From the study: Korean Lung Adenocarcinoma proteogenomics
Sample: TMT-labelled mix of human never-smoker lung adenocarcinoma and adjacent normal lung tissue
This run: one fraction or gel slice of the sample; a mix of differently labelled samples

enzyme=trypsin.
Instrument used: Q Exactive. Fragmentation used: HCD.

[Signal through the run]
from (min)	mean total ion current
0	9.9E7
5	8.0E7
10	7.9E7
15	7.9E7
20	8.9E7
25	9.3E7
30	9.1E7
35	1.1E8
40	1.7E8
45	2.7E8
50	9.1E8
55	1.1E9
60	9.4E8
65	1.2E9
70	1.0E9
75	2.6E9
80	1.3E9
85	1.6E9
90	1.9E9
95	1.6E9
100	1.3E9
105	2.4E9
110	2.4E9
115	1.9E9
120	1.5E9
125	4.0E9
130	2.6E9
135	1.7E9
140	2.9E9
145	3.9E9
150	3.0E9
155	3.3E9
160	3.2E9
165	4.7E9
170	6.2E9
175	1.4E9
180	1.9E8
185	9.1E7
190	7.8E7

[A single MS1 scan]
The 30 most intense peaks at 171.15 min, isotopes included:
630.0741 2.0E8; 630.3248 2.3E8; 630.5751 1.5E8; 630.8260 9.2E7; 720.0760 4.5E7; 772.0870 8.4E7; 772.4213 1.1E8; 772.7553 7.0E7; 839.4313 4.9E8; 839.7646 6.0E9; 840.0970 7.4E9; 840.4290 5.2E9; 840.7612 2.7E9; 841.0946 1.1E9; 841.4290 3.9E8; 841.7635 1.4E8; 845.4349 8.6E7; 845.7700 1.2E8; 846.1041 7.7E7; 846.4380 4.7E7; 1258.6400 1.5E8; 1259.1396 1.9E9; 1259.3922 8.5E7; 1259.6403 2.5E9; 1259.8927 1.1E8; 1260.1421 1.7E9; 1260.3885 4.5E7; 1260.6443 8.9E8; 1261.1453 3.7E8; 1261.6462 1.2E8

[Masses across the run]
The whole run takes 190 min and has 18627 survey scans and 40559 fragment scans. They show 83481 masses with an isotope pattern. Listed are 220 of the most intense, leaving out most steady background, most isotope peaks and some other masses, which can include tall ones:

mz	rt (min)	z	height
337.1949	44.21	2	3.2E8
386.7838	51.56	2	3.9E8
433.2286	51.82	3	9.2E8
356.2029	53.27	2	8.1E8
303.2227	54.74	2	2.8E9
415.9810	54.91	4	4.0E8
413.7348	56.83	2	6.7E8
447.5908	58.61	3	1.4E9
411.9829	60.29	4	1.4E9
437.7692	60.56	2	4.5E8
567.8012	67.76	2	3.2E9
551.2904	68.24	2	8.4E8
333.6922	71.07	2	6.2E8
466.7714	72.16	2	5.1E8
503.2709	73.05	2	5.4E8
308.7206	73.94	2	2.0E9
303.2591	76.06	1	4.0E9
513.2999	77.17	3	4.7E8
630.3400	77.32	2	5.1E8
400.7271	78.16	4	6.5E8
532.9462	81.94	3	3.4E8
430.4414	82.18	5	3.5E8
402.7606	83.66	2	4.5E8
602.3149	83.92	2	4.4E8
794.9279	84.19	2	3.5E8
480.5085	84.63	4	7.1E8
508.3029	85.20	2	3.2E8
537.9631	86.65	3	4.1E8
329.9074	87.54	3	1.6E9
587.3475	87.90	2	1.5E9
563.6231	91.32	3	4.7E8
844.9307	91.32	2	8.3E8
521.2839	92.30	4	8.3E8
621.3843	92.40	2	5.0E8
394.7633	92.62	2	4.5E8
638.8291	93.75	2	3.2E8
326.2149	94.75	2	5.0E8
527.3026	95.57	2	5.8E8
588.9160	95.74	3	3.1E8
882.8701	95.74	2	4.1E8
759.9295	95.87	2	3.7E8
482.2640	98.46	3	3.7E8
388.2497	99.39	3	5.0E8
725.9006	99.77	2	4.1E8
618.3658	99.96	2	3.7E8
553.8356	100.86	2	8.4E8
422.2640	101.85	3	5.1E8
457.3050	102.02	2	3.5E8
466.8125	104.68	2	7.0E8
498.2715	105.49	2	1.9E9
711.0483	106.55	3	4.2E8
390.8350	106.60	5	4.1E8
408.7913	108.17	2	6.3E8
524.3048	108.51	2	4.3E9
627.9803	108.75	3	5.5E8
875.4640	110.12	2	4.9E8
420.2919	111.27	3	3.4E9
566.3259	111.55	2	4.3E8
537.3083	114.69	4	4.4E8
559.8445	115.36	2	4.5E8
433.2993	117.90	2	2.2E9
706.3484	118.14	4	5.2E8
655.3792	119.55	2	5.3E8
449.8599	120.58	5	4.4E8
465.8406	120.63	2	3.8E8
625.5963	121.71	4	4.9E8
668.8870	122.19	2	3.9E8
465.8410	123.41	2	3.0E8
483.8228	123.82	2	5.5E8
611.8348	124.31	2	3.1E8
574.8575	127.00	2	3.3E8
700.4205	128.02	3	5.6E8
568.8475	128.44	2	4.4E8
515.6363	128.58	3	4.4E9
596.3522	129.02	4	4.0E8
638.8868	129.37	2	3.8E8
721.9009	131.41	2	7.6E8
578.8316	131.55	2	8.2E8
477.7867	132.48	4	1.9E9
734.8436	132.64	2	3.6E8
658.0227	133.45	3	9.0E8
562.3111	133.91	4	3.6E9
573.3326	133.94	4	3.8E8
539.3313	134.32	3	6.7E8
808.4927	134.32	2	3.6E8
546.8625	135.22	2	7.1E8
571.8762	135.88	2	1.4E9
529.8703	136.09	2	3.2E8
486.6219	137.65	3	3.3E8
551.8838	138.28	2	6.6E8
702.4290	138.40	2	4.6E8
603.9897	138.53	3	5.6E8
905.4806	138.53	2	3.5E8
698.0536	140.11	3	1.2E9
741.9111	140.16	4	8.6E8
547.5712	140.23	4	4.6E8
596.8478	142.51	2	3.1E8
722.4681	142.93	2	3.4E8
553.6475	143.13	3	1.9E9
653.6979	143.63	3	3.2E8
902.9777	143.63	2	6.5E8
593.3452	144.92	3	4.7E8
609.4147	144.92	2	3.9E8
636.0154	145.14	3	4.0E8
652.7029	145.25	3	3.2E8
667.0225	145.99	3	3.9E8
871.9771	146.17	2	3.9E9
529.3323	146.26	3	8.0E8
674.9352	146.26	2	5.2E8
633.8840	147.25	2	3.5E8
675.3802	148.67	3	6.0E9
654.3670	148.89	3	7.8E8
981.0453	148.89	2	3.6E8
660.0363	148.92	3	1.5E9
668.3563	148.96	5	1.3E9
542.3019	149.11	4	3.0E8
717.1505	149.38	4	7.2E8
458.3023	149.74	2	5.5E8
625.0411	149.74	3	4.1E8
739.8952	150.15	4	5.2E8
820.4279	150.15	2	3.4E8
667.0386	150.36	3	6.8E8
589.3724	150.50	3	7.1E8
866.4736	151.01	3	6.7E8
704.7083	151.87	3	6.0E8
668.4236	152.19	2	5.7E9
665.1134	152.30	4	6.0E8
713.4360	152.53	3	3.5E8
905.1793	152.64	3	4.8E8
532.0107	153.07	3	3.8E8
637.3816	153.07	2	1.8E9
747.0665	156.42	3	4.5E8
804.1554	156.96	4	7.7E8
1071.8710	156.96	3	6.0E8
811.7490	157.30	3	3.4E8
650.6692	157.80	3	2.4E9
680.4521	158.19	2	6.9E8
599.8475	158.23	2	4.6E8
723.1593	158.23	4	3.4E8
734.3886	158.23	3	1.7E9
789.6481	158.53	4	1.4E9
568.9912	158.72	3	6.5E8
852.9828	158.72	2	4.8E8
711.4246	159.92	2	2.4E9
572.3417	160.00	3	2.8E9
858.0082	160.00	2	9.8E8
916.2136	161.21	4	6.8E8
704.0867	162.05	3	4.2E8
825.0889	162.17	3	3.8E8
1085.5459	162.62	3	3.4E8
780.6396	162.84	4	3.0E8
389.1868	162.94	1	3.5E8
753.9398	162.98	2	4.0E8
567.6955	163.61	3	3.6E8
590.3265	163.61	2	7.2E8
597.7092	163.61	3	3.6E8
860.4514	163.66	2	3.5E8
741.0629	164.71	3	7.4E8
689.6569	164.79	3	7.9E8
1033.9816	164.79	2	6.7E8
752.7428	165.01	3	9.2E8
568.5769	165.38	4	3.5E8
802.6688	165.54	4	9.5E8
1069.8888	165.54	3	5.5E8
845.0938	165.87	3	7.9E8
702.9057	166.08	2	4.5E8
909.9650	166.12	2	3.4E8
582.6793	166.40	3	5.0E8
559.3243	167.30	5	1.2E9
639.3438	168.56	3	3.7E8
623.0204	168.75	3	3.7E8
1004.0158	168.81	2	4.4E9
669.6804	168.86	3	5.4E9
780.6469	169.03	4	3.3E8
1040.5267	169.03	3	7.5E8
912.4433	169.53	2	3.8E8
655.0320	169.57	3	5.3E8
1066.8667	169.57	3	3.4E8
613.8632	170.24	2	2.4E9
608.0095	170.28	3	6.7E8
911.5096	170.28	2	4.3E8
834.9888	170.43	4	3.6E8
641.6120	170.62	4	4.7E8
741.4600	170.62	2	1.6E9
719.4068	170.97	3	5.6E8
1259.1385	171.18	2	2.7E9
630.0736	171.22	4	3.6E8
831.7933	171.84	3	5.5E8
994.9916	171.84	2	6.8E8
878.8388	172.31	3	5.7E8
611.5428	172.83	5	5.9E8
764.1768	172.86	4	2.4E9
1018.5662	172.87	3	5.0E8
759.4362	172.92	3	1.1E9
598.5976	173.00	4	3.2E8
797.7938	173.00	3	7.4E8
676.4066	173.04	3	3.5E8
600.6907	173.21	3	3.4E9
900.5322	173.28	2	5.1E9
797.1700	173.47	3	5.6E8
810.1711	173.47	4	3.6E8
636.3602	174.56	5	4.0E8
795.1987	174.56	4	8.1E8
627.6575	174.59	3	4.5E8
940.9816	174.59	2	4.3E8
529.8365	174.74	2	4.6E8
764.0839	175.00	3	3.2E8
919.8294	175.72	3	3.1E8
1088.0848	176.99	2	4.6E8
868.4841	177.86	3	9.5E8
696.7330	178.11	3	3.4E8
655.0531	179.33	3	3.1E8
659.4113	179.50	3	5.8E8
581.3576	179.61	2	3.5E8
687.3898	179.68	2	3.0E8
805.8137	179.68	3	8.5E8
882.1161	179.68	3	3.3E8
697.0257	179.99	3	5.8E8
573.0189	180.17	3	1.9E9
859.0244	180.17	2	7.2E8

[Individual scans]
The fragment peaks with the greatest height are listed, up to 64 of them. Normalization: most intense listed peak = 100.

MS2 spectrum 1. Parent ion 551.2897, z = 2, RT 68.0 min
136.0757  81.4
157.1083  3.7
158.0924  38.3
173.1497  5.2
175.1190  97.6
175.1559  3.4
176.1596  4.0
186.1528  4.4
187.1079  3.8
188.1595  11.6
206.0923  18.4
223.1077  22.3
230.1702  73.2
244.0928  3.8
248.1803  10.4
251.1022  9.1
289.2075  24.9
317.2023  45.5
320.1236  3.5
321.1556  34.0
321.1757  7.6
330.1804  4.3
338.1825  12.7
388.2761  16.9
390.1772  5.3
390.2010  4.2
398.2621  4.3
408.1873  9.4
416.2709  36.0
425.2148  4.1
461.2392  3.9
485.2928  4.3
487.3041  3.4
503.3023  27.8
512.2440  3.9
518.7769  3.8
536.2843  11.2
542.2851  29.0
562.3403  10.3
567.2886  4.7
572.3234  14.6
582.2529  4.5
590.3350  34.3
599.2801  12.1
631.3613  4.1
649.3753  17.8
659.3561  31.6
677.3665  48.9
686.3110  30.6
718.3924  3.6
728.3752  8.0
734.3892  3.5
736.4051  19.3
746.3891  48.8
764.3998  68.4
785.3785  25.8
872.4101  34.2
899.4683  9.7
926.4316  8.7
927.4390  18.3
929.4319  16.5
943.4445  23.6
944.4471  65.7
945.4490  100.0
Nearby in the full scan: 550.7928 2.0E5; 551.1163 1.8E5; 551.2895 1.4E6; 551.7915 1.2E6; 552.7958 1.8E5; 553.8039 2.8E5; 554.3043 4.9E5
Fragment matches: {"y1 +R": 175.12, "y2 +Y": 338.18, "y3 +S": 425.21, "y4 +S": 512.24, "y5 +S": 599.28, "y6 +S": 686.31, "y7 +V": 785.38, "b1 +[TMT6plex]-S": 317.20, "b2 +V": 416.27, "b3 +S": 503.30, "b4 +S": 590.34, "b5 +S": 677.37, "b6 +S": 764.40, "y1-18": 157.11, "y1-17": 158.09, "y2-17": 321.16, "y3-17": 408.19, "y5-17": 582.25, "b2-18": 398.26, "b3-18": 485.29, "b4-18": 572.32, "b5-18": 659.36, "b6-18": 746.39, "a1": 289.21, "a2": 388.28, "a4": 562.34, "a5": 649.38, "a6": 736.41, "prec-18(2+)": 542.29, "int VS": 187.11, "int SY-28": 223.11, "int SY": 251.10, "imm. Y": 136.08, "whole tag": 230.17}
Sequence: [TMT6plex]-SVSSSSYR (confidence 99%)

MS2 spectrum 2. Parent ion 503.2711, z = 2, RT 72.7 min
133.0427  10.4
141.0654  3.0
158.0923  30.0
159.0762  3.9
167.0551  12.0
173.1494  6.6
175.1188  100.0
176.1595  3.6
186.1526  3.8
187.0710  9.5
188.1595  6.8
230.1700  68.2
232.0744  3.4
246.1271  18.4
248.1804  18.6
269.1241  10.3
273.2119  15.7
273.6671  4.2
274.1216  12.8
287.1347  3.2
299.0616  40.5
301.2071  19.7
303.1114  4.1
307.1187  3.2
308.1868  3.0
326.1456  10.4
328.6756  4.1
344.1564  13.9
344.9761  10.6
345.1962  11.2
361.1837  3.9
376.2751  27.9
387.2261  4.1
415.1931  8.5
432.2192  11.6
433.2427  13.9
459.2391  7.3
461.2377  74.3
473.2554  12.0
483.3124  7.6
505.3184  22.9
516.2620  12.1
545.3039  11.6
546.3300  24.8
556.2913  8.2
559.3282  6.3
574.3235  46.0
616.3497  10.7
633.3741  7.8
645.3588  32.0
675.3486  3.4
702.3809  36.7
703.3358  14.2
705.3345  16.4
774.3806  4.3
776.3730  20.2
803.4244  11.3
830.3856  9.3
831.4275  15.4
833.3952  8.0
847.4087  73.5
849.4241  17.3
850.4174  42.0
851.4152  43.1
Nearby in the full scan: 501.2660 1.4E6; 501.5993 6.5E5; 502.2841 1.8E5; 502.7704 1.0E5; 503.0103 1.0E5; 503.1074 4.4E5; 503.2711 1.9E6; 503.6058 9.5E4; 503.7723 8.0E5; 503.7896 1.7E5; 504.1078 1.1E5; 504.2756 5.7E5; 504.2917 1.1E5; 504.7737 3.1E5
Fragment matches: {"y1 +R": 175.12, "y3 +GE": 361.18, "y4 +A": 432.22, "y5 +I": 545.30, "y6 +C[Carbamidomethyl]": 705.33, "b1 +[TMT6plex]-A": 301.21, "b2 +C[Carbamidomethyl]": 461.24, "b3 +I": 574.32, "b4 +A": 645.36, "b5 +G": 702.38, "b6 +E": 831.43, "y1-17": 158.09, "y2-17": 287.13, "y3-17": 344.16, "y4-17": 415.19, "a1": 273.21, "a2": 433.24, "a3": 546.33, "a6": 803.42, "int GE-28": 159.08, "int GE": 187.07, "int C[Carbamidomethyl]I-28": 246.13, "int C[Carbamidomethyl]I": 274.12, "imm. C(cam)": 133.04, "whole tag": 230.17}
Sequence: [TMT6plex]-AC[Carbamidomethyl]IAGER (confidence 99%)

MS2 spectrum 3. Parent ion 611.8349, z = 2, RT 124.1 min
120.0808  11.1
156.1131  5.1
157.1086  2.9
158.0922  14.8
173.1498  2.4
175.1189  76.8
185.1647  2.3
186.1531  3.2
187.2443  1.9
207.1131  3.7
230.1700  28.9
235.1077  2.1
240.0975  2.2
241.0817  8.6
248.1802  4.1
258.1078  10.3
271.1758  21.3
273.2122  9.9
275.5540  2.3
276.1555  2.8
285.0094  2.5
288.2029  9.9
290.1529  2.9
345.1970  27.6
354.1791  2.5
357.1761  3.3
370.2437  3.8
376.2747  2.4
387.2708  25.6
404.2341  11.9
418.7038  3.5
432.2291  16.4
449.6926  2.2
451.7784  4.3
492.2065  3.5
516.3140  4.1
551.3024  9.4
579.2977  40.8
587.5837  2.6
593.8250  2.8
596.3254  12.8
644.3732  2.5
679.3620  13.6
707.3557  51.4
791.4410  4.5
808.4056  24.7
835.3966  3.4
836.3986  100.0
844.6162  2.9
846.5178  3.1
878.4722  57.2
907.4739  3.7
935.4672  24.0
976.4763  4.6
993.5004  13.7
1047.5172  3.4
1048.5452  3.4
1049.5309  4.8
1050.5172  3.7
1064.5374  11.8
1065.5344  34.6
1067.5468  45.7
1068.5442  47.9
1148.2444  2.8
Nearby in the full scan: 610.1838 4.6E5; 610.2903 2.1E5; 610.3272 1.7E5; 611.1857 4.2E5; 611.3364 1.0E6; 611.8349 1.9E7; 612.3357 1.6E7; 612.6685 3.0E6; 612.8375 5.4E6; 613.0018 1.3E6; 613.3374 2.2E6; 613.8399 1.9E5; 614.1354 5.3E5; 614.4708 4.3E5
Fragment matches: {"y1 +R": 175.12, "y2 +L": 288.20, "y3 +V": 387.27, "y4 +E": 516.31, "y5 +Q": 644.37, "y6 +F": 791.44, "y7 +S": 878.47, "b1 +[TMT6plex]-D": 345.20, "b2 +S": 432.23, "b3 +F": 579.30, "b4 +Q": 707.36, "b5 +E": 836.40, "b6 +V": 935.47, "b7 +L": 1048.55, "y1-18": 157.11, "y1-17": 158.09, "y2-17": 271.18, "y3-17": 370.24, "a2": 404.23, "a3": 551.30, "a4": 679.36, "a5": 808.41, "a6": 907.47, "int SF-28": 207.11, "int SF": 235.11, "int QE-18": 240.10, "int QE": 258.11, "int QEV": 357.18, "int SFQE": 492.21, "imm. F": 120.08, "whole tag": 230.17}
Sequence: [TMT6plex]-DSFQEVLR (confidence 99%)

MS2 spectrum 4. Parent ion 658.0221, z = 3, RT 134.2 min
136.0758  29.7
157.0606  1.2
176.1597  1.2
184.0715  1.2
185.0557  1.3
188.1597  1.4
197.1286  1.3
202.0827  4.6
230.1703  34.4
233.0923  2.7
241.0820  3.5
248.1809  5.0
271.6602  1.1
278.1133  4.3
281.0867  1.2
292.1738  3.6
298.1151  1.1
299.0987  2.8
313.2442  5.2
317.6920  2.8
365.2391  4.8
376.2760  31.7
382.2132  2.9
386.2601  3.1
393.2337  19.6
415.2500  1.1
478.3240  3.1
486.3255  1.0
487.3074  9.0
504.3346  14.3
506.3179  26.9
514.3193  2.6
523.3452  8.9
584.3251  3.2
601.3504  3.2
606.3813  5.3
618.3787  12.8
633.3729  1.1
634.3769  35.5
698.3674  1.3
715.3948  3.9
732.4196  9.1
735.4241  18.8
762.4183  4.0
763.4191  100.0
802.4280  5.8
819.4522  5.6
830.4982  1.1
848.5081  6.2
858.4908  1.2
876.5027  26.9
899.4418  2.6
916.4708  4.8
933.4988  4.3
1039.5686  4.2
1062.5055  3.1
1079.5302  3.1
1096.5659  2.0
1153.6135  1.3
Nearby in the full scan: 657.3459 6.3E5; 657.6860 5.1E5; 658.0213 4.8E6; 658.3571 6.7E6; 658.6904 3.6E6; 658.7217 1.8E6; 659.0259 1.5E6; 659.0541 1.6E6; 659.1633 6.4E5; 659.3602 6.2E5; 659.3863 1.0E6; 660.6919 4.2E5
Fragment matches: {"y1 +K[TMT6plex]": 376.28, "y2 +Q": 504.33, "y3 +N": 618.38, "y4 +N": 732.42, "y5 +S": 819.45, "y6 +N": 933.50, "y7 +Y": 1096.57, "b1 +[TMT6plex]-Y": 393.23, "b2 +L": 506.32, "b3 +Q": 634.38, "b4 +E": 763.42, "b5 +I": 876.50, "b6 +Y": 1039.57, "b7 +N": 1153.61, "y2-18": 486.33, "y2-17": 487.31, "y3-17": 601.35, "y4-17": 715.39, "y5-17": 802.43, "y6-17": 916.47, "y7-17": 1079.53, "b5-18": 858.49, "a1": 365.24, "a2": 478.32, "a3": 606.38, "a4": 735.42, "a5": 848.51, "int NS-18": 184.07, "int NS": 202.08, "int YN": 278.11, "imm. Y": 136.08, "whole tag": 230.17}
Sequence: [TMT6plex]-YLQEIYNSNNQK[TMT6plex] (confidence 99%)

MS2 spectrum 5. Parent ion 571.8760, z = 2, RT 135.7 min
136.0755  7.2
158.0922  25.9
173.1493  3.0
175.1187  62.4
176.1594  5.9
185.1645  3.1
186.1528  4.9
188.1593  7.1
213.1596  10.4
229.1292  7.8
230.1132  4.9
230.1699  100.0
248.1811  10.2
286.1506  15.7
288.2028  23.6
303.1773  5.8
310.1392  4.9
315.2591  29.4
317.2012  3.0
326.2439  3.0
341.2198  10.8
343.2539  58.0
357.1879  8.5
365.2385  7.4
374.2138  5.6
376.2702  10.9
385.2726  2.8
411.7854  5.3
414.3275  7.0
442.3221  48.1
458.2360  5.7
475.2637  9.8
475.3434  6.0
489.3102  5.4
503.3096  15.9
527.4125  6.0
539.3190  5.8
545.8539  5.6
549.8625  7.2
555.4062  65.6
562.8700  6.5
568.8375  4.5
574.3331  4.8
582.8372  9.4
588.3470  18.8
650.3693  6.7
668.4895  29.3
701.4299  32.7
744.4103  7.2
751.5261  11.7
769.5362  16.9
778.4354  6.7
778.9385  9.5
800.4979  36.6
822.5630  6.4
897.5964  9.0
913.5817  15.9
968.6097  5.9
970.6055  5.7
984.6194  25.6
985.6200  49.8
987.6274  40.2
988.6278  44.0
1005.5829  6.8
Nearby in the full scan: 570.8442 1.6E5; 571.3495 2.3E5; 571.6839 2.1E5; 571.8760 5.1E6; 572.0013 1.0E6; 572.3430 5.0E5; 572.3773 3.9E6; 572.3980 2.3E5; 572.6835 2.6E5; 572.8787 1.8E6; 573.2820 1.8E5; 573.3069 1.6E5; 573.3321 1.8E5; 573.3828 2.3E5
Fragment matches: {"y1 +R": 175.12, "y3 +GA": 303.18, "y4 +A": 374.21, "y5 +T": 475.26, "y6 +I": 588.35, "y7 +I": 701.43, "y8 +V": 800.50, "b1 +[TMT6plex]-L": 343.25, "b2 +V": 442.32, "b3 +I": 555.41, "b4 +I": 668.49, "b5 +T": 769.54, "b7 +AG": 897.60, "y1-17": 158.09, "y2-17": 229.13, "y3-17": 286.15, "y4-17": 357.19, "y5-17": 458.24, "b5-18": 751.53, "b6-18": 822.56, "a1": 315.26, "a2": 414.33, "a3": 527.41, "prec-18(2+)": 562.87, "int VI-28": 185.16, "int VI": 213.16, "int TAG": 230.11, "int VII": 326.24, "whole tag": 230.17}
Sequence: [TMT6plex]-LVIITAGAR (confidence 99%)

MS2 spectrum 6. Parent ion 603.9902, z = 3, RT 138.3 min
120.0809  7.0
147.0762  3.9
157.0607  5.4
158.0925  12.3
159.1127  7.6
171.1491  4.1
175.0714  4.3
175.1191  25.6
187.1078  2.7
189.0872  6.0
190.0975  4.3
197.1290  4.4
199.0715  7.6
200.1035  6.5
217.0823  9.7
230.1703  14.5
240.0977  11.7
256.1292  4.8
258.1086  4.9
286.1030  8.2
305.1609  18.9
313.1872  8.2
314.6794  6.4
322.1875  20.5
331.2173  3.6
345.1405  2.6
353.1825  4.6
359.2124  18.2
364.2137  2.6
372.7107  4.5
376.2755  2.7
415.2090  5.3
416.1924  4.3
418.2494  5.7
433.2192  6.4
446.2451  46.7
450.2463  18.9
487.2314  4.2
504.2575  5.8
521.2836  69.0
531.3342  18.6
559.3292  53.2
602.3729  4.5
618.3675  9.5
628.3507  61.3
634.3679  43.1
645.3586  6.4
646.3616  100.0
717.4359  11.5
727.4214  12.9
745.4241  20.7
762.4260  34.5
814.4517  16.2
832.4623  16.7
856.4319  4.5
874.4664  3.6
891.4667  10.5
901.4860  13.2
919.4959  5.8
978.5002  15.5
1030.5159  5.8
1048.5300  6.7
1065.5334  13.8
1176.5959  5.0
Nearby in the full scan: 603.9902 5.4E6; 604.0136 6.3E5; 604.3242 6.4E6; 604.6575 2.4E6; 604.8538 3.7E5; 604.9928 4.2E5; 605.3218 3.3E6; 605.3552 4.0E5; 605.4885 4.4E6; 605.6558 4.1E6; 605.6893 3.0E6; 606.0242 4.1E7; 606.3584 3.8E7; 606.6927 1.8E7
Fragment matches: {"y1 +R": 175.12, "y2 +F": 322.19, "y3 +Q": 450.25, "y4 +A": 521.28, "y5 +L": 634.37, "y6 +Q": 762.43, "y7 +E": 891.47, "y8 +S": 978.50, "y9 +S": 1065.53, "b1 +[TMT6plex]-E": 359.21, "b2 +S": 446.25, "b3 +I": 559.33, "b4 +S": 646.36, "b5 +V": 745.42, "b6 +S": 832.46, "b7 +S": 919.50, "b8 +E": 1048.53, "b9 +Q": 1176.60, "y1-17": 158.09, "y2-17": 305.16, "y3-17": 433.22, "y4-17": 504.26, "b4-18": 628.35, "b5-18": 727.42, "b6-18": 814.45, "b7-18": 901.49, "a1": 331.22, "a2": 418.25, "a3": 531.33, "a4": 618.37, "a5": 717.44, "int SS-28": 147.08, "int SS-18": 157.06, "int SV-28": 159.11, "int SS": 175.07, "int SV": 187.11, "int SE-28": 189.09, "int SE-18": 199.07, "int AQ": 200.10, "int SE": 217.08, "int EQ-18": 240.10, "int EQ": 258.11, "int QLA": 313.19, "int SEQ": 345.14, "imm. F": 120.08, "whole tag": 230.17}
Sequence: [TMT6plex]-ESISVSSEQLAQFR (confidence 99%)

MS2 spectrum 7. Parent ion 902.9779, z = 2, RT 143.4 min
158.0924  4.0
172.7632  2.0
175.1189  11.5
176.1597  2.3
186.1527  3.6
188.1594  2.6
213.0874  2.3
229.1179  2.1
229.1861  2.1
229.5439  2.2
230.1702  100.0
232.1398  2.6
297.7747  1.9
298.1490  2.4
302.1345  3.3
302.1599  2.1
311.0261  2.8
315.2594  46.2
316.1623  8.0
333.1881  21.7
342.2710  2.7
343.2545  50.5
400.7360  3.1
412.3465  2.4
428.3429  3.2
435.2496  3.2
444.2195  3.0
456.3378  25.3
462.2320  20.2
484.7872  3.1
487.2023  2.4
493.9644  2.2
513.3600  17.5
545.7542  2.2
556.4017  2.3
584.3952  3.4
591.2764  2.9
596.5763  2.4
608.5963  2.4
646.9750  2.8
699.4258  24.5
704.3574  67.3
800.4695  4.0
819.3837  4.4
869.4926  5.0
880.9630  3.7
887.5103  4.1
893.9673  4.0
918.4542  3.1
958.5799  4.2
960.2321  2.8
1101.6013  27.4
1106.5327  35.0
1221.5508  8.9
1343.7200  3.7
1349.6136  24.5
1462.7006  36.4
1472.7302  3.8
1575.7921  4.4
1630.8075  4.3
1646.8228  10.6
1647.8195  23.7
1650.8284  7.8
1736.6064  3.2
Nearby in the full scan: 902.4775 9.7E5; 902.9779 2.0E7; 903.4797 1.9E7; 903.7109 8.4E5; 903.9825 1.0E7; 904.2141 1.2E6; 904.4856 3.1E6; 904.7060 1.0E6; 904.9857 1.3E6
Fragment matches: {"y1 +R": 175.12, "y2 +G": 232.14, "y3 +T": 333.19, "y4 +E": 462.23, "y5 +E": 591.28, "y6 +L": 704.36, "y7 +D": 819.38, "y8 +V": 918.45, "y10 +TS": 1106.53, "y11 +D": 1221.55, "y13 +GA": 1349.61, "y14 +L": 1462.70, "b1 +[TMT6plex]-I": 343.25, "b2 +L": 456.34, "b3 +G": 513.36, "b4 +A": 584.40, "b5 +D": 699.43, "b6 +T": 800.47, "b7 +S": 887.51, "b9 +VD": 1101.60, "b11 +LE": 1343.72, "y1-17": 158.09, "y3-17": 316.16, "y4-18": 444.22, "b7-18": 869.49, "a1": 315.26, "a2": 428.34, "a4": 556.40, "prec-18(2+)": 893.97, "int DL": 229.12, "int SVD": 302.13, "int DLEE": 487.20, "whole tag": 230.17}
Sequence: [TMT6plex]-ILGADTSVDLEETGR (confidence 99%)

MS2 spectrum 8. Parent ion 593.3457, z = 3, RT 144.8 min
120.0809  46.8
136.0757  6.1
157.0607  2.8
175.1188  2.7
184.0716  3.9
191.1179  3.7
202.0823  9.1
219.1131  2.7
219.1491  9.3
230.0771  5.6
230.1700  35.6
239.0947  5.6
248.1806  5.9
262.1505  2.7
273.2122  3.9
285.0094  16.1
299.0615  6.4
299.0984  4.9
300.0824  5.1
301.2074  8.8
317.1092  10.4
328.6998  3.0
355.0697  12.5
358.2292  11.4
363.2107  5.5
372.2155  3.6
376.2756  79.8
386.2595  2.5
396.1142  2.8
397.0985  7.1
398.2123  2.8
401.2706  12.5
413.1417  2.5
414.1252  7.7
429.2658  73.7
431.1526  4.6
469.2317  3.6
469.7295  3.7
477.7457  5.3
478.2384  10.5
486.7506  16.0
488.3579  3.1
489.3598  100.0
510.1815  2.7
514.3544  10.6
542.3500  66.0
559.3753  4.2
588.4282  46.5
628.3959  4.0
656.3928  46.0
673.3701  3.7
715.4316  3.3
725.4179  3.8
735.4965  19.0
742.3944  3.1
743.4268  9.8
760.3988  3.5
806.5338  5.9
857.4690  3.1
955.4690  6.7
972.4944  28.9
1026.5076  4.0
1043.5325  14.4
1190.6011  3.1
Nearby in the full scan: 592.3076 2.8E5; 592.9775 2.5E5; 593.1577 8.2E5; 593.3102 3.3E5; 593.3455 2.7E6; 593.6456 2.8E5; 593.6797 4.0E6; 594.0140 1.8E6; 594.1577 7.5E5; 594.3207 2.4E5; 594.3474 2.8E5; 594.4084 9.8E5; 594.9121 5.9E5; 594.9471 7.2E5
Fragment matches: {"y1 +K[TMT6plex]": 376.28, "y2 +L": 489.36, "y3 +V": 588.43, "y4 +F": 735.50, "y5 +A": 806.53, "b1 +[TMT6plex]-A": 301.21, "b2 +G": 358.23, "b3 +A": 429.27, "b4 +L": 542.35, "b5 +N": 656.39, "b6 +S": 743.43, "b7 +N": 857.47, "b8 +D": 972.49, "b9 +A": 1043.53, "b10 +F": 1190.60, "b6-18": 725.42, "b8-17": 955.47, "b9-17": 1026.51, "a1": 273.21, "a3": 401.27, "a4": 514.35, "a5": 628.40, "a6": 715.43, "int NS-18": 184.07, "int AF-28": 191.12, "int NS": 202.08, "int AF": 219.11, "int ND": 230.08, "int SND-18": 299.10, "int SND": 317.11, "int NSND": 431.15, "imm. F": 120.08, "whole tag": 230.17}
Sequence: [TMT6plex]-AGALNSNDAFVLK[TMT6plex] (confidence 99%)

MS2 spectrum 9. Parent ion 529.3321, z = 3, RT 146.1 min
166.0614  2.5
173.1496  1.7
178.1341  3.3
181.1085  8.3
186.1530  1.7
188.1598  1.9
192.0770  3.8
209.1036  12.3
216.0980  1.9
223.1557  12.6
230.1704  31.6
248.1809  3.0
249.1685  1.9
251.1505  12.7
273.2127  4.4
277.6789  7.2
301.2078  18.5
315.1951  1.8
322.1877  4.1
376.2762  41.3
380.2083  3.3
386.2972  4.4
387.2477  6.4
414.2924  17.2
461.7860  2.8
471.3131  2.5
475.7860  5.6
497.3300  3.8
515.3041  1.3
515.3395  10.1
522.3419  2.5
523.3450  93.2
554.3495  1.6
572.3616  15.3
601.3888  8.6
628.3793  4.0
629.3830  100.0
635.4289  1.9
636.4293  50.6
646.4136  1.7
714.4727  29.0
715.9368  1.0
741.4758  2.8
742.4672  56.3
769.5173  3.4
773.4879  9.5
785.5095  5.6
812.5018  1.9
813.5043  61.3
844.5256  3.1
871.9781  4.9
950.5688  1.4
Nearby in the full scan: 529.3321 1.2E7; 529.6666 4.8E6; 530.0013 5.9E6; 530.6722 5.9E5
Fragment matches: {"y1 +K[TMT6plex]": 376.28, "y2 +F": 523.35, "y3 +L": 636.43, "y4 +H": 773.49, "y4(2+)": 387.25, "y5 +A": 844.53, "b1 +[TMT6plex]-A": 301.21, "b2 +L": 414.29, "b3 +T": 515.34, "b4 +G": 572.36, "b5 +G": 629.38, "b6 +I": 742.47, "b7 +A": 813.50, "b8 +H": 950.57, "b8(2+)": 475.79, "b3-18": 497.33, "b4-18": 554.35, "a1": 273.21, "a2": 386.30, "a5": 601.39, "a6": 714.47, "a7": 785.51, "int AH-28": 181.11, "int AH": 209.10, "int TGG": 216.10, "int HL-28": 223.16, "int HL": 251.15, "int IAH": 322.19, "whole tag": 230.17}
Sequence: [TMT6plex]-ALTGGIAHLFK[TMT6plex] (confidence 99%)

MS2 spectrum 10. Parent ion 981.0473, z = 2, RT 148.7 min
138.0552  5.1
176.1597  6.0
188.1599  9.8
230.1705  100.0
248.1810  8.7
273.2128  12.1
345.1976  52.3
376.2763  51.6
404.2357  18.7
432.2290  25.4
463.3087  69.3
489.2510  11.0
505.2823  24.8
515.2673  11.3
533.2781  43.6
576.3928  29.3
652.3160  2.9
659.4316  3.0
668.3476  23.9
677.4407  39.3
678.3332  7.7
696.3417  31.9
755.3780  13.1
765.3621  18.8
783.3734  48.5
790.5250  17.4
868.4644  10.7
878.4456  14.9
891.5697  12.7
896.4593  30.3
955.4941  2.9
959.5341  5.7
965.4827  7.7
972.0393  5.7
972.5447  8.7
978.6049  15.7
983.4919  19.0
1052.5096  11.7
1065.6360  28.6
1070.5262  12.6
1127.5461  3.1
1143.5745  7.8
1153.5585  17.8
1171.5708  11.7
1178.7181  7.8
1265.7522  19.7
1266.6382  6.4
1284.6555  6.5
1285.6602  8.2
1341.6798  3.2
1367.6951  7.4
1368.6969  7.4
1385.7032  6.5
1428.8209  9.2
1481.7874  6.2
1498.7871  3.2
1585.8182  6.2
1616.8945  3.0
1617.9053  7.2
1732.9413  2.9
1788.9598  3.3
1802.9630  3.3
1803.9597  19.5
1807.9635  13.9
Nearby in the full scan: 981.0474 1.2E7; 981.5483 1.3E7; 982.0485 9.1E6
Fragment matches: {"y1 +K[TMT6plex]": 376.28, "y2 +S": 463.31, "y3 +L": 576.39, "y4 +T": 677.44, "y5 +L": 790.53, "y6 +T": 891.57, "y7 +S": 978.60, "y8 +S": 1065.64, "y9 +L": 1178.72, "y10 +S": 1265.75, "y11 +Y": 1428.82, "y13 +ST": 1616.89, "b1 +[TMT6plex]-D": 345.20, "b2 +S": 432.23, "b3 +T": 533.28, "b4 +Y": 696.34, "b5 +S": 783.37, "b6 +L": 896.46, "b7 +S": 983.49, "b8 +S": 1070.53, "b9 +T": 1171.57, "b10 +L": 1284.66, "b11 +T": 1385.70, "b12 +L": 1498.79, "b13 +S": 1585.82, "y4-18": 659.43, "b3-18": 515.27, "b4-18": 678.33, "b5-18": 765.36, "b6-18": 878.45, "b7-18": 965.48, "b8-18": 1052.51, "b9-18": 1153.56, "b10-18": 1266.64, "b11-18": 1367.70, "a2": 404.24, "a3": 505.28, "a4": 668.35, "a5": 755.38, "a6": 868.46, "a7": 955.49, "a9": 1143.57, "prec-18(2+)": 972.04, "whole tag": 230.17, "prec-18(2+) M+1": 972.54, "b10 M+1": 1285.66, "b11-18 M+1": 1368.70}
Sequence: [TMT6plex]-DSTYSLSSTLTLSK[TMT6plex] (confidence 99%)

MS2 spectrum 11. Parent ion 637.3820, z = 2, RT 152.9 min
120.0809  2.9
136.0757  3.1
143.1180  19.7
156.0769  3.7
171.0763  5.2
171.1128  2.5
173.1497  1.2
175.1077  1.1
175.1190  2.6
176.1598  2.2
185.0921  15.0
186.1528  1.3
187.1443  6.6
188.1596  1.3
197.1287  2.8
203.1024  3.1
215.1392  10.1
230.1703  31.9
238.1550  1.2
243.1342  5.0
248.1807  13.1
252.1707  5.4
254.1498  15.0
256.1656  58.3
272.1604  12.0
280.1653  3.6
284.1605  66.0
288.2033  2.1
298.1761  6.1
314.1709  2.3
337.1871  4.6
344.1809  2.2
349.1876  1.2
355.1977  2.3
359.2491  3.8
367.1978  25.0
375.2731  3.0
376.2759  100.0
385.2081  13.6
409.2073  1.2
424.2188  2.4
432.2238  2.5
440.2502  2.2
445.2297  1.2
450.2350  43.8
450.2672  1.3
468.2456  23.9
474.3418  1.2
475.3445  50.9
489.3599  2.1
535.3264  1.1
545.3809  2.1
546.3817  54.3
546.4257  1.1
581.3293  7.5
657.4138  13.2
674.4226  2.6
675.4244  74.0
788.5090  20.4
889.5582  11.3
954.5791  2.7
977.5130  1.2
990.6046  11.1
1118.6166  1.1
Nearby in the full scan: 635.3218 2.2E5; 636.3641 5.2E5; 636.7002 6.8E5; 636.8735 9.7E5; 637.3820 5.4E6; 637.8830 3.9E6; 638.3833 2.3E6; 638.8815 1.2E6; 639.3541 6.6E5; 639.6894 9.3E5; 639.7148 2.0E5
Fragment matches: {"y1 +K[TMT6plex]": 376.28, "y2 +V": 475.34, "y3 +A": 546.38, "y4 +E": 675.42, "y5 +I": 788.51, "y6 +T": 889.56, "y7 +T": 990.60, "b2 +[Acetyl]-AG": 171.08, "b3 +I": 284.16, "b4 +T": 385.21, "y1-17": 359.25, "y4-18": 657.41, "b4-18": 367.20, "b5-18": 468.25, "b6-18": 581.33, "a3": 256.17, "int GI-28": 143.12, "int GI": 171.11, "int TT-28": 175.11, "int TT-18": 185.09, "int IT-28": 187.14, "int IT-18": 197.13, "int TT": 203.10, "int IT": 215.14, "int IE": 243.13, "int GIT-18": 254.15, "int GIT": 272.16, "int IEA": 314.17, "int TIE": 344.18, "int TTIE": 445.23, "whole tag": 230.17}
Sequence: [Acetyl]-AGITTIEAVK[TMT6plex] (confidence 99%)

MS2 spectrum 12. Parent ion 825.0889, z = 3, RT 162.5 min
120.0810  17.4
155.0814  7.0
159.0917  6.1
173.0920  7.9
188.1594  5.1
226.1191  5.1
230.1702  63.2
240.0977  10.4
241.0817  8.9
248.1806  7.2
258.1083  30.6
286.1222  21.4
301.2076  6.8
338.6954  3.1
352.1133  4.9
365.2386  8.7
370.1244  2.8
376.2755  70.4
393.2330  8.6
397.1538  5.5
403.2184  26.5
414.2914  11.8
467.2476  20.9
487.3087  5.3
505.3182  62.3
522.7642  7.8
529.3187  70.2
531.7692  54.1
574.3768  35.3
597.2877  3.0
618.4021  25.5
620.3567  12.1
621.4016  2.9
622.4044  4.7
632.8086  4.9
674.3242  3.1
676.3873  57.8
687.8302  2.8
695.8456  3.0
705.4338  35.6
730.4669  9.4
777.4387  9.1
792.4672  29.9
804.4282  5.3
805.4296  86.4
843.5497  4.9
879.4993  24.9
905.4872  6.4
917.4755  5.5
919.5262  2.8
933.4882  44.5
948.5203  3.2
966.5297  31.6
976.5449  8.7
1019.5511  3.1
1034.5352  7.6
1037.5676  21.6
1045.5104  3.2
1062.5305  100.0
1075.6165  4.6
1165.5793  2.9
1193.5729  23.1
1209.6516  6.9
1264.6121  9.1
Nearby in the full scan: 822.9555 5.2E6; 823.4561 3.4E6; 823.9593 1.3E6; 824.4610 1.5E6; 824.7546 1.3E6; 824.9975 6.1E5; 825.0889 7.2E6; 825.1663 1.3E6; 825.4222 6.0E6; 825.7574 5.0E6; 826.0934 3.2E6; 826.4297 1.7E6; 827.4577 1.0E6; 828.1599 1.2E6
Fragment matches: {"y1 +K[TMT6plex]": 376.28, "y2 +E": 505.32, "y3 +L": 618.40, "y4 +S": 705.43, "y5 +S": 792.47, "y6 +S": 879.50, "y7 +S": 966.53, "y8 +A": 1037.57, "y10 +TA": 1209.65, "b1 +[TMT6plex]-A": 301.21, "b2 +L": 414.29, "b3 +D": 529.32, "b4 +F": 676.39, "b5 +E": 805.43, "b6 +Q": 933.49, "b7 +E": 1062.53, "b8 +M": 1193.57, "b9 +A": 1264.61, "y2-18": 487.31, "y7-18": 948.52, "y8-18": 1019.55, "b7-17": 1045.51, "a5": 777.44, "a6": 905.49, "a7": 1034.54, "a8": 1165.58, "int AT-18": 155.08, "int AT": 173.09, "int EQ-18": 240.10, "int EQ": 258.11, "imm. F": 120.08, "whole tag": 230.17}
Sequence: [TMT6plex]-ALDFEQEMATAASSSSLEK[TMT6plex] (confidence 99%)

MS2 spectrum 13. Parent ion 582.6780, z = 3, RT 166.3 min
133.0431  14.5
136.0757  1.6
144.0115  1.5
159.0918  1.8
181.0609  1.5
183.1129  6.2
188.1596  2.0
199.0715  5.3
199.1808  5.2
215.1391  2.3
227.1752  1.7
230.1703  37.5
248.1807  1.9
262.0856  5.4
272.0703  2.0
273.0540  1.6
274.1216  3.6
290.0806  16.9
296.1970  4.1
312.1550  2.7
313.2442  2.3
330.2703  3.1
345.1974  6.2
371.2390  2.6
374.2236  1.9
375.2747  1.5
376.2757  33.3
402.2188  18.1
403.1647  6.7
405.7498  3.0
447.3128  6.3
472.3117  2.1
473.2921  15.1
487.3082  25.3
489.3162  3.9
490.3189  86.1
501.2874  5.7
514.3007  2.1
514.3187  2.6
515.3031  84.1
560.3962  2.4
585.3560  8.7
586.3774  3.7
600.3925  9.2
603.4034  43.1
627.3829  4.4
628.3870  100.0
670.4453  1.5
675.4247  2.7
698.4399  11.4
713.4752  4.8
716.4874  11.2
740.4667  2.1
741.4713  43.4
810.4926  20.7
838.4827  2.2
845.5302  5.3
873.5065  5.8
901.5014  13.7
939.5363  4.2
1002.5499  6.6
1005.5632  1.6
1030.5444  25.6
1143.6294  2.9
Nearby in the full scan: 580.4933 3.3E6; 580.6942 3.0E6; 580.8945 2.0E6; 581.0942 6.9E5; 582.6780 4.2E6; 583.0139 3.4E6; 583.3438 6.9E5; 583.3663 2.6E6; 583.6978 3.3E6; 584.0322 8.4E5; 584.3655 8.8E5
Fragment matches: {"y1 +K[TMT6plex]": 376.28, "y2 +N": 490.32, "y3 +I": 603.40, "y4 +L": 716.49, "y5 +E": 845.53, "y6 +C[Carbamidomethyl]": 1005.56, "b1 +[TMT6plex]-D": 345.20, "b2 +G": 402.22, "b3 +I": 515.30, "b4 +I": 628.39, "b5 +L": 741.47, "b6 +C[Carbamidomethyl]": 901.50, "b7 +E": 1030.54, "b8 +L": 1143.63, "y2-18": 472.31, "y2-17": 473.29, "y3-17": 586.38, "a2": 374.22, "a3": 487.31, "a4": 600.39, "a5": 713.48, "a6": 873.51, "a7": 1002.55, "int II-28": 199.18, "int II": 227.18, "int C[Carbamidomethyl]E-28": 262.09, "int C[Carbamidomethyl]E-18": 272.07, "int LC[Carbamidomethyl]": 274.12, "int C[Carbamidomethyl]E": 290.08, "int LC[Carbamidomethyl]E": 403.16, "imm. C(cam)": 133.04, "whole tag": 230.17}
Sequence: [TMT6plex]-DGIILC[Carbamidomethyl]ELINK[TMT6plex] (confidence 99%)
Likely also present: [TMT6plex]-GAVGALLVYDIAK[TMT6plex] [z=3] - y2 447.31, b4 514.32, y3 560.40, b5 585.36, y4 675.42, b6 698.44, y5 838.48

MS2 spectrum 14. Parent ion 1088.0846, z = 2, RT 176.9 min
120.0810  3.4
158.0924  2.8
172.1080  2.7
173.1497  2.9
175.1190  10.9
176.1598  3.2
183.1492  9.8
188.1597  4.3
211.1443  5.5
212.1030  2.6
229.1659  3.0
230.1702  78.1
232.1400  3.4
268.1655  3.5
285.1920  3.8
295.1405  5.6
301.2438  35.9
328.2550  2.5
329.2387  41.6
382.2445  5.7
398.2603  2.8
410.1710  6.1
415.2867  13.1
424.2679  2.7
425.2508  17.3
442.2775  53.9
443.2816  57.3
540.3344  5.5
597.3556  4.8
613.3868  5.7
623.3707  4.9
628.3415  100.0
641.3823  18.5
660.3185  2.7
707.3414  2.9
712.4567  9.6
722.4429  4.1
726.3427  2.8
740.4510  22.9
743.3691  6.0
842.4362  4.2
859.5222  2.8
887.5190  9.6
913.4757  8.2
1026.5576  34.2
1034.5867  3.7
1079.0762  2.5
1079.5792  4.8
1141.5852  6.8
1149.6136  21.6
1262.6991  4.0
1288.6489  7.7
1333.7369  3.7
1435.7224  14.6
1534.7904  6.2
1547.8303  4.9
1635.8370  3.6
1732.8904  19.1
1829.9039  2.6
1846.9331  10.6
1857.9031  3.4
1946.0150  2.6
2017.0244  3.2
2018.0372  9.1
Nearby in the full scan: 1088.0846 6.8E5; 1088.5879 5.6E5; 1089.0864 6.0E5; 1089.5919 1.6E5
Fragment matches: {"y1 +R": 175.12, "y2 +G": 232.14, "y4 +PL": 442.28, "y6 +GE": 628.34, "y7 +D": 743.37, "y8 +V": 842.44, "y9 +A": 913.48, "y10 +I": 1026.56, "y11 +D": 1141.59, "y12 +F": 1288.65, "y13 +F": 1435.72, "y14 +V": 1534.79, "y15 +T": 1635.84, "y16 +P": 1732.89, "y17 +N": 1846.93, "b1 +[TMT6plex]-V": 329.24, "b2 +N": 443.28, "b3 +P": 540.33, "b4 +T": 641.38, "b5 +V": 740.45, "b6 +F": 887.52, "b7 +F": 1034.59, "b8 +D": 1149.61, "b9 +I": 1262.70, "b10 +A": 1333.74, "b12 +VD": 1547.83, "y1-17": 158.09, "y4-18": 424.27, "y4-17": 425.25, "y7-17": 726.34, "y17-17": 1829.90, "b4-18": 623.37, "b5-18": 722.44, "a1": 301.24, "a2": 415.29, "a4": 613.39, "a5": 712.46, "a6": 859.52, "prec-18(2+)": 1079.08, "prec-17(2+)": 1079.58, "int PL-28": 183.15, "int PL": 211.14, "int NP": 212.10, "int PLG": 268.17, "int FFD": 410.17, "int PTVFFD": 707.34, "imm. F": 120.08, "whole tag": 230.17}
Sequence: [TMT6plex]-VNPTVFFDIAVDGEPLGR (confidence 99%)

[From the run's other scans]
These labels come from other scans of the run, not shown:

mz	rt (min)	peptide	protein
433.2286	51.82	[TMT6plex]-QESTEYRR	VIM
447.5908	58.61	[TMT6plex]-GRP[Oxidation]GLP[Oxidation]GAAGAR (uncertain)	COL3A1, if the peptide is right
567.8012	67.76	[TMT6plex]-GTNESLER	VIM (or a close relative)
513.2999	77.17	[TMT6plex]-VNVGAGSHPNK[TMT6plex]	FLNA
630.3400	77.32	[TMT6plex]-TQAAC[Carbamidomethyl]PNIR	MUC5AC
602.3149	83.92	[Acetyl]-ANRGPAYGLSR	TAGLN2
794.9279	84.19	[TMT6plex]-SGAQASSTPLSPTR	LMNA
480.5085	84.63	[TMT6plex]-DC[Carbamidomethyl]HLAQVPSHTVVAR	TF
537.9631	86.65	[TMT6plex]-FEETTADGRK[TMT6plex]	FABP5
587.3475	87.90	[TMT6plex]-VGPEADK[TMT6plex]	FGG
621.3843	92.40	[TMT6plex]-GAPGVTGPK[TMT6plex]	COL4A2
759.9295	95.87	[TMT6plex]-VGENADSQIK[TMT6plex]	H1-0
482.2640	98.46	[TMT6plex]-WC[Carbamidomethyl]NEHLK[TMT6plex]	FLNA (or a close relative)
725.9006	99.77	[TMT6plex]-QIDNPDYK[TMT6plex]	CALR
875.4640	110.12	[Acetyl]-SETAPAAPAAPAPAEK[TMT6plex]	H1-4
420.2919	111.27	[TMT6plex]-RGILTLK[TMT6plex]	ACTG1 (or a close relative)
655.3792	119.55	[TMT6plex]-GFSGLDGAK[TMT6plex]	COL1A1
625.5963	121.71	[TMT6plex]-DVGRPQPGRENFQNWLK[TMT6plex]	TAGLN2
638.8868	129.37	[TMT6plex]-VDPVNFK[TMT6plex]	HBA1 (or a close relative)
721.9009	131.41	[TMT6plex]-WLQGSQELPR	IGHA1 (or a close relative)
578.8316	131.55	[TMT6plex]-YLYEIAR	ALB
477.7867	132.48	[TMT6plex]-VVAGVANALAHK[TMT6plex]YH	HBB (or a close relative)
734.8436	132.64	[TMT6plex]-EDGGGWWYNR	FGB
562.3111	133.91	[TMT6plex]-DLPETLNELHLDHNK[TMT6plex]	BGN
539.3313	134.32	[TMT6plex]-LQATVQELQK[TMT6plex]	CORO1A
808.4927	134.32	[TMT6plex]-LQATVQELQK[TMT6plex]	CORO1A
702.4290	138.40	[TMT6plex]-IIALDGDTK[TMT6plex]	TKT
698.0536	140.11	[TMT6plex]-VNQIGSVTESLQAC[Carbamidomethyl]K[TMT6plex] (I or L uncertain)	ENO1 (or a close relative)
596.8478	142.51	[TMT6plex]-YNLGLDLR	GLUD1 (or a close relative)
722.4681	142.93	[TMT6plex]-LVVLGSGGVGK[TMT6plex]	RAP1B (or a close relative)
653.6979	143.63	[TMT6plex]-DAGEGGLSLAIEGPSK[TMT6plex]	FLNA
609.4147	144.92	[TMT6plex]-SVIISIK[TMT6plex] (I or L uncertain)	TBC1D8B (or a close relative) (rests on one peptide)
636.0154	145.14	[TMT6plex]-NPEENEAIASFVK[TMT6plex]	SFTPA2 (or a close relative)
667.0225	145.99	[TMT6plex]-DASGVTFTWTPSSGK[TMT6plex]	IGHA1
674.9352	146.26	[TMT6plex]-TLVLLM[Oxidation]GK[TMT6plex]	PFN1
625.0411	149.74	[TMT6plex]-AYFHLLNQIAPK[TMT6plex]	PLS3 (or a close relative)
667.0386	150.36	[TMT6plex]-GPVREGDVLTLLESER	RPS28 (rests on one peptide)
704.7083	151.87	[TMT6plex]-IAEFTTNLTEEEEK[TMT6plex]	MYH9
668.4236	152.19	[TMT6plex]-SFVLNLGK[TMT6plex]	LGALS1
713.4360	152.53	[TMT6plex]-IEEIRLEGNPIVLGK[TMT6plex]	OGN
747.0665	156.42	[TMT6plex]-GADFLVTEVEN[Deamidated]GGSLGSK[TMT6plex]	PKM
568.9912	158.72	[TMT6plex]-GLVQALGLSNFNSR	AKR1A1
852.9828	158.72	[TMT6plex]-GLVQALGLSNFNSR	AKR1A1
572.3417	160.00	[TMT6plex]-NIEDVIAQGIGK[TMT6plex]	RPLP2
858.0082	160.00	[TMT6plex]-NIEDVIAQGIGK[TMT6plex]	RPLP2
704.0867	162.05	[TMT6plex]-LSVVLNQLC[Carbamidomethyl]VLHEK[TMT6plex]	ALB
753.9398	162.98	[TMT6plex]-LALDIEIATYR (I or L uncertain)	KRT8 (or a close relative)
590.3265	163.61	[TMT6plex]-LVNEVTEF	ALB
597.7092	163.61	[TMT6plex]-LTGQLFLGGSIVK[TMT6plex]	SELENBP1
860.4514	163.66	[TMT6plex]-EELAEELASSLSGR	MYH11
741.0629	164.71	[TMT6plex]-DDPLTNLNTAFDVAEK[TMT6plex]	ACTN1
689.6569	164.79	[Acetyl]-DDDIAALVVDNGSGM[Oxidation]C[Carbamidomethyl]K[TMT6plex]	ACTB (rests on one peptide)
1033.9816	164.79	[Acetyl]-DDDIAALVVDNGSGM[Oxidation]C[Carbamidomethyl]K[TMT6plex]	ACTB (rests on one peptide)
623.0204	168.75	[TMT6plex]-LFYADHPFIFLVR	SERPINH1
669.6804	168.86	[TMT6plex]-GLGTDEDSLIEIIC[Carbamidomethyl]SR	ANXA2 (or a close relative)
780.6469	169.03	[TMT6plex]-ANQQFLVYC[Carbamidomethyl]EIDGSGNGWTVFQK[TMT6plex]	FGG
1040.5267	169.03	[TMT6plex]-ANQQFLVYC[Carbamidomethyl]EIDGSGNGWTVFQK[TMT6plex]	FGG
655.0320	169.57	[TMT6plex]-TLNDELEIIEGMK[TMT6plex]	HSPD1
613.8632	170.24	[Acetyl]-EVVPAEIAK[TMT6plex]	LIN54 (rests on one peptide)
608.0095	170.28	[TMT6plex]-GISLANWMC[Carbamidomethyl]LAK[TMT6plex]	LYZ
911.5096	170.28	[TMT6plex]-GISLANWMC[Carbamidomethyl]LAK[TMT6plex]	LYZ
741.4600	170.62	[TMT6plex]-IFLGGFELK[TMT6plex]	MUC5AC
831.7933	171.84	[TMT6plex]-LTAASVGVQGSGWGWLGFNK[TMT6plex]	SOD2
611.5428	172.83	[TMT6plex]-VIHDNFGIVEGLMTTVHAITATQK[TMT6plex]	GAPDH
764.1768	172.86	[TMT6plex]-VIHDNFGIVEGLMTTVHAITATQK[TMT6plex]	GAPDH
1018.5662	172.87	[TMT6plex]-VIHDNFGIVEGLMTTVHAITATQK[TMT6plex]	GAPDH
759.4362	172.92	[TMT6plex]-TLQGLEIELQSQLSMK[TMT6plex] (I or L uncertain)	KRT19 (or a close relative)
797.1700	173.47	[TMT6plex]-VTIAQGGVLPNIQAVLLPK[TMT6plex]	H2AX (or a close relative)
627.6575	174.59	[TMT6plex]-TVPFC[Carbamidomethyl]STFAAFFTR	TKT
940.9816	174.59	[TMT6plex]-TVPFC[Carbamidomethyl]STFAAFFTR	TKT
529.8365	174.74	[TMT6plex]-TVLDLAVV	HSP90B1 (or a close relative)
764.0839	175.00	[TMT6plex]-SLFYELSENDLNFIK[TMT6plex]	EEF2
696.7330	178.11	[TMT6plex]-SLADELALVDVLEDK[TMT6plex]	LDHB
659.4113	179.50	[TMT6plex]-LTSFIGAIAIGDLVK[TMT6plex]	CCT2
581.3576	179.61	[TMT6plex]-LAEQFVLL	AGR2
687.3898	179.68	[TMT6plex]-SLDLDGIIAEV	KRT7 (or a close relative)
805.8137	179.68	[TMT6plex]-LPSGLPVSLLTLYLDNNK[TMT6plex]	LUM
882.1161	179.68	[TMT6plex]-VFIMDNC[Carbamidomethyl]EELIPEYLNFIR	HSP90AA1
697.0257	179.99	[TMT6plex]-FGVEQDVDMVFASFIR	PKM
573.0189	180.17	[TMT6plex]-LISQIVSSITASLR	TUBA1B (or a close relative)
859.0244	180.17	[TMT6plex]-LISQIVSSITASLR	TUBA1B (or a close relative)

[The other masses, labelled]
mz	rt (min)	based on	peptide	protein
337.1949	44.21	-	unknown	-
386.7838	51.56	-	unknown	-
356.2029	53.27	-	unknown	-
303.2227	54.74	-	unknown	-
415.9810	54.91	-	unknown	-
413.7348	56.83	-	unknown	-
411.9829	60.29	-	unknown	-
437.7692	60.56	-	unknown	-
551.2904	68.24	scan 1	[TMT6plex]-SVSSSSYR	VIM
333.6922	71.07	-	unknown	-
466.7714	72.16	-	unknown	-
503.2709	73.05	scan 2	[TMT6plex]-AC[Carbamidomethyl]IAGER	DEFA3 (or a close relative)
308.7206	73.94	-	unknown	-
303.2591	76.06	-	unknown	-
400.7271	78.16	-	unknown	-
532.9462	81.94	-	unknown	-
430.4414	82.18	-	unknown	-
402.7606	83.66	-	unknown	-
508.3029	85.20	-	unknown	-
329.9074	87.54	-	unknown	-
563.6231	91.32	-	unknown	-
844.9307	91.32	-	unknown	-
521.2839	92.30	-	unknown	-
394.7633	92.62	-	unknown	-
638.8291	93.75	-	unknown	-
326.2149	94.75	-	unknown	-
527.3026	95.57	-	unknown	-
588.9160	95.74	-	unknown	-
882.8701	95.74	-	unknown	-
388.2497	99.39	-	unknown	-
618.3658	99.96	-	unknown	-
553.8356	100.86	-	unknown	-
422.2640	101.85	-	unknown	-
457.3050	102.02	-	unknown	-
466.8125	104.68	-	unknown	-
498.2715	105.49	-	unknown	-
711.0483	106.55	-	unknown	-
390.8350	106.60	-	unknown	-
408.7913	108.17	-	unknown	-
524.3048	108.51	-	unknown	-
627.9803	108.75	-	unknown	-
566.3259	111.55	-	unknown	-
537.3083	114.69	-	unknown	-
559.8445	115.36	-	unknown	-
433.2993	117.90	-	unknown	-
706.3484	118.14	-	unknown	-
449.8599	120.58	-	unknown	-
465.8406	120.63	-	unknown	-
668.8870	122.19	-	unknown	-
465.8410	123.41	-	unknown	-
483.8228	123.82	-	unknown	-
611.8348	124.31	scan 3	[TMT6plex]-DSFQEVLR	COL6A3
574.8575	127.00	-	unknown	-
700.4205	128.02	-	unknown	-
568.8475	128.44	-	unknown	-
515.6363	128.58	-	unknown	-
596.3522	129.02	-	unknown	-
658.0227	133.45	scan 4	[TMT6plex]-YLQEIYNSNNQK[TMT6plex]	FGG
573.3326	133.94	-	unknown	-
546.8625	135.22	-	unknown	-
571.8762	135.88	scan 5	[TMT6plex]-LVIITAGAR	LDHA (or a close relative)
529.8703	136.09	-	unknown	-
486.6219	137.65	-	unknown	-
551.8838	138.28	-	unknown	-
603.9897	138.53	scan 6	[TMT6plex]-ESISVSSEQLAQFR	CA1
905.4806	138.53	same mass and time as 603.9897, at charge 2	[TMT6plex]-ESISVSSEQLAQFR	CA1
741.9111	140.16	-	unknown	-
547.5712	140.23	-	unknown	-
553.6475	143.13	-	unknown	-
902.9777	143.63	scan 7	[TMT6plex]-ILGADTSVDLEETGR	ATP5F1A
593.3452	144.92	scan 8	[TMT6plex]-AGALNSNDAFVLK[TMT6plex]	GSN
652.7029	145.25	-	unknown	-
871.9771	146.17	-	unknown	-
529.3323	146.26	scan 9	[TMT6plex]-ALTGGIAHLFK[TMT6plex]	DLD
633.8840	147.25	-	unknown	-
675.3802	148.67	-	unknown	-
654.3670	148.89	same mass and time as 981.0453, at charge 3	[TMT6plex]-DSTYSLSSTLTLSK[TMT6plex]	Immunoglobulin kappa light chain (P0DOX7) (or a close relative)
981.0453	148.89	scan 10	[TMT6plex]-DSTYSLSSTLTLSK[TMT6plex]	Immunoglobulin kappa light chain (P0DOX7) (or a close relative)
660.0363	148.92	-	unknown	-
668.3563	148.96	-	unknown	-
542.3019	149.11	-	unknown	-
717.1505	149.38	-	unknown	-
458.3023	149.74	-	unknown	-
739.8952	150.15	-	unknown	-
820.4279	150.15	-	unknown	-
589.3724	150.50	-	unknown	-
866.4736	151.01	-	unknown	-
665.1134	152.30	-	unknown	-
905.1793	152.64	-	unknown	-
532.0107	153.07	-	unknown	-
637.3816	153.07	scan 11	[Acetyl]-AGITTIEAVK[TMT6plex]	TPM3 (or a close relative)
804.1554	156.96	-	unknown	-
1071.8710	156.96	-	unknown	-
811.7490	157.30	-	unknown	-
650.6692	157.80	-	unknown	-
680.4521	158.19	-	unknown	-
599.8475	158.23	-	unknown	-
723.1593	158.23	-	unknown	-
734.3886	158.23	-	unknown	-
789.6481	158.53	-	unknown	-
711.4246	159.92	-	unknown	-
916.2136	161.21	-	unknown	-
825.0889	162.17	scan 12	[TMT6plex]-ALDFEQEMATAASSSSLEK[TMT6plex]	ACTG1 (or a close relative)
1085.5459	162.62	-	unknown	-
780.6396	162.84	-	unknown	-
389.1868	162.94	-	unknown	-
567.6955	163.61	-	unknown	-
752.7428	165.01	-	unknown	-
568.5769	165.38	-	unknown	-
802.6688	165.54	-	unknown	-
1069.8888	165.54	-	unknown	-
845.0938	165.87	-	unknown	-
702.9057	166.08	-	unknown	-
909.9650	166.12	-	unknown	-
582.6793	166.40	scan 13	[TMT6plex]-DGIILC[Carbamidomethyl]ELINK[TMT6plex]	CNN3
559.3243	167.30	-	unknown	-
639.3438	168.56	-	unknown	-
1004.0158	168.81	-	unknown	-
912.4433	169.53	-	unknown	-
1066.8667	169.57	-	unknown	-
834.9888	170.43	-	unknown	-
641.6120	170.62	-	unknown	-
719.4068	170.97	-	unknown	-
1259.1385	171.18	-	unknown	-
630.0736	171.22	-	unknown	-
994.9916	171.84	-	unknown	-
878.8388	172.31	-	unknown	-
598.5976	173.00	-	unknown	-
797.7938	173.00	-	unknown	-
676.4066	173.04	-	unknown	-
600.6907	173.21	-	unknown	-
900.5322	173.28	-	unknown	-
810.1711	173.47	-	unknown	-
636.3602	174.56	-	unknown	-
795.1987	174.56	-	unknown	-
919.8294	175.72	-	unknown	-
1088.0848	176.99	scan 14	[TMT6plex]-VNPTVFFDIAVDGEPLGR	PPIA
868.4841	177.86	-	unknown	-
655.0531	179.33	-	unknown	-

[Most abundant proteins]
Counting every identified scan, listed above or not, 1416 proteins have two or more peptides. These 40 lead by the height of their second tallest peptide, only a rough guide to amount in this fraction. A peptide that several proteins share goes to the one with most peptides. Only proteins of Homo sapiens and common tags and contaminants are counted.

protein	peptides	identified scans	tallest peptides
Hemoglobin subunit beta (HBB, P68871)	13	37	6.0E9 1.9E9 2.0E8
Vimentin (VIM, P08670)	37	67	3.2E9 9.2E8 8.4E8
Fibrinogen gamma chain (FGG, P02679)	13	24	1.5E9 9.0E8 7.5E8
Albumin (ALB, P02768)	57	93	4.9E9 8.2E8 7.6E8
Myosin-9 (MYH9, P35579)	39	50	6.0E8 5.5E8 4.6E8
Mucin-5AC (MUC5AC, P98088)	25	42	1.6E9 5.1E8 8.4E7
Histone H1.4 (H1-4, P10412)	5	12	1.1E9 4.9E8 8.6E6
Pyruvate kinase PKM (PKM, P14618)	21	34	5.8E8 4.5E8 3.6E7
Transketolase (TKT, P29401)	5	10	4.6E8 4.5E8 1.8E8
Transgelin-2 (TAGLN2, P37802)	7	14	4.9E8 4.4E8 1.7E7
Calreticulin (CALR, P27797)	5	12	1.4E9 4.1E8 1.7E7
Keratin, type II cytoskeletal 8 (KRT8, P05787)	12	21	7.0E8 4.0E8 7.3E7
Immunoglobulin heavy constant alpha 1 (IGHA1, P01876)	8	21	7.6E8 3.9E8 6.4E7
Actin, cytoplasmic 2 (ACTG1, P63261)	28	56	3.4E9 3.8E8 2.8E8
Filamin-A (FLNA, P21333)	27	44	4.7E8 3.7E8 3.2E8
Plectin (PLEC, Q15149)	40	54	5.4E8 3.2E8 1.8E8
Keratin, type II cytoskeletal 7 (KRT7, P08729)	9	13	5.1E8 3.0E8 8.7E7
Keratin, type I cytoskeletal 18 (KRT18, P05783)	16	22	9.0E8 2.9E8 2.0E8
Superoxide dismutase [Mn], mitochondrial (SOD2, P04179)	4	9	5.5E8 2.8E8 2.1E8
Collagen alpha-3(VI) chain (COL6A3, P12111)	27	31	3.1E8 2.7E8 6.2E7
Serpin H1 (SERPINH1, P50454)	5	6	3.7E8 2.2E8 1.0E7
Keratin, type I cytoskeletal 19 (KRT19, P08727)	14	29	1.1E9 2.1E8 2.4E7
Elongation factor 2 (EEF2, P13639)	10	13	3.2E8 2.1E8 1.3E8
Annexin A4 (ANXA4, P09525)	5	9	2.3E8 2.0E8 6.0E6
Histone H4 (H4C1, P62805)	11	15	2.7E8 1.9E8 3.6E7
Lysozyme C (LYZ, P61626)	6	14	4.3E8 1.9E8 2.8E7
Protein S100-A6 (S100A6, P06703)	3	4	2.4E8 1.9E8 6.6E6
Serotransferrin (TF, P02787)	19	31	7.1E8 1.8E8 6.1E7
Periostin (POSTN, Q15063)	12	21	1.8E8 1.8E8 2.5E7
Complement C3 (C3, P01024)	15	20	3.1E8 1.8E8 7.4E7
Mucin-5B (MUC5B, Q9HC84)	8	10	1.7E8 1.7E8 1.8E7
Filamin-B (FLNB, O75369)	12	18	1.7E8 1.5E8 8.7E7
Endoplasmic reticulum resident protein 44 (ERP44, Q9BS26)	7	11	1.8E8 1.5E8 9.7E7
Alpha-actinin-4 (ACTN4, O43707)	16	36	2.7E9 1.4E8 6.8E7
Basement membrane-specific heparan sulfate proteoglycan core protein (HSPG2, P98160)	17	26	2.1E8 1.4E8 8.8E7
Prelamin-A/C (LMNA, P02545)	14	26	3.5E8 1.4E8 8.5E7
Immunoglobulin gamma-1 heavy chain (P0DOX5) (or a close relative)	10	20	4.7E9 1.4E8 1.8E7
Endoplasmin (HSP90B1, P14625)	10	14	4.6E8 1.4E8 6.1E7
Alpha-1-acid glycoprotein 1 (ORM1, P02763)	8	12	1.5E8 1.4E8 4.6E7
Peroxiredoxin-5, mitochondrial (PRDX5, P30044)	3	7	7.1E8 1.4E8 6.3E6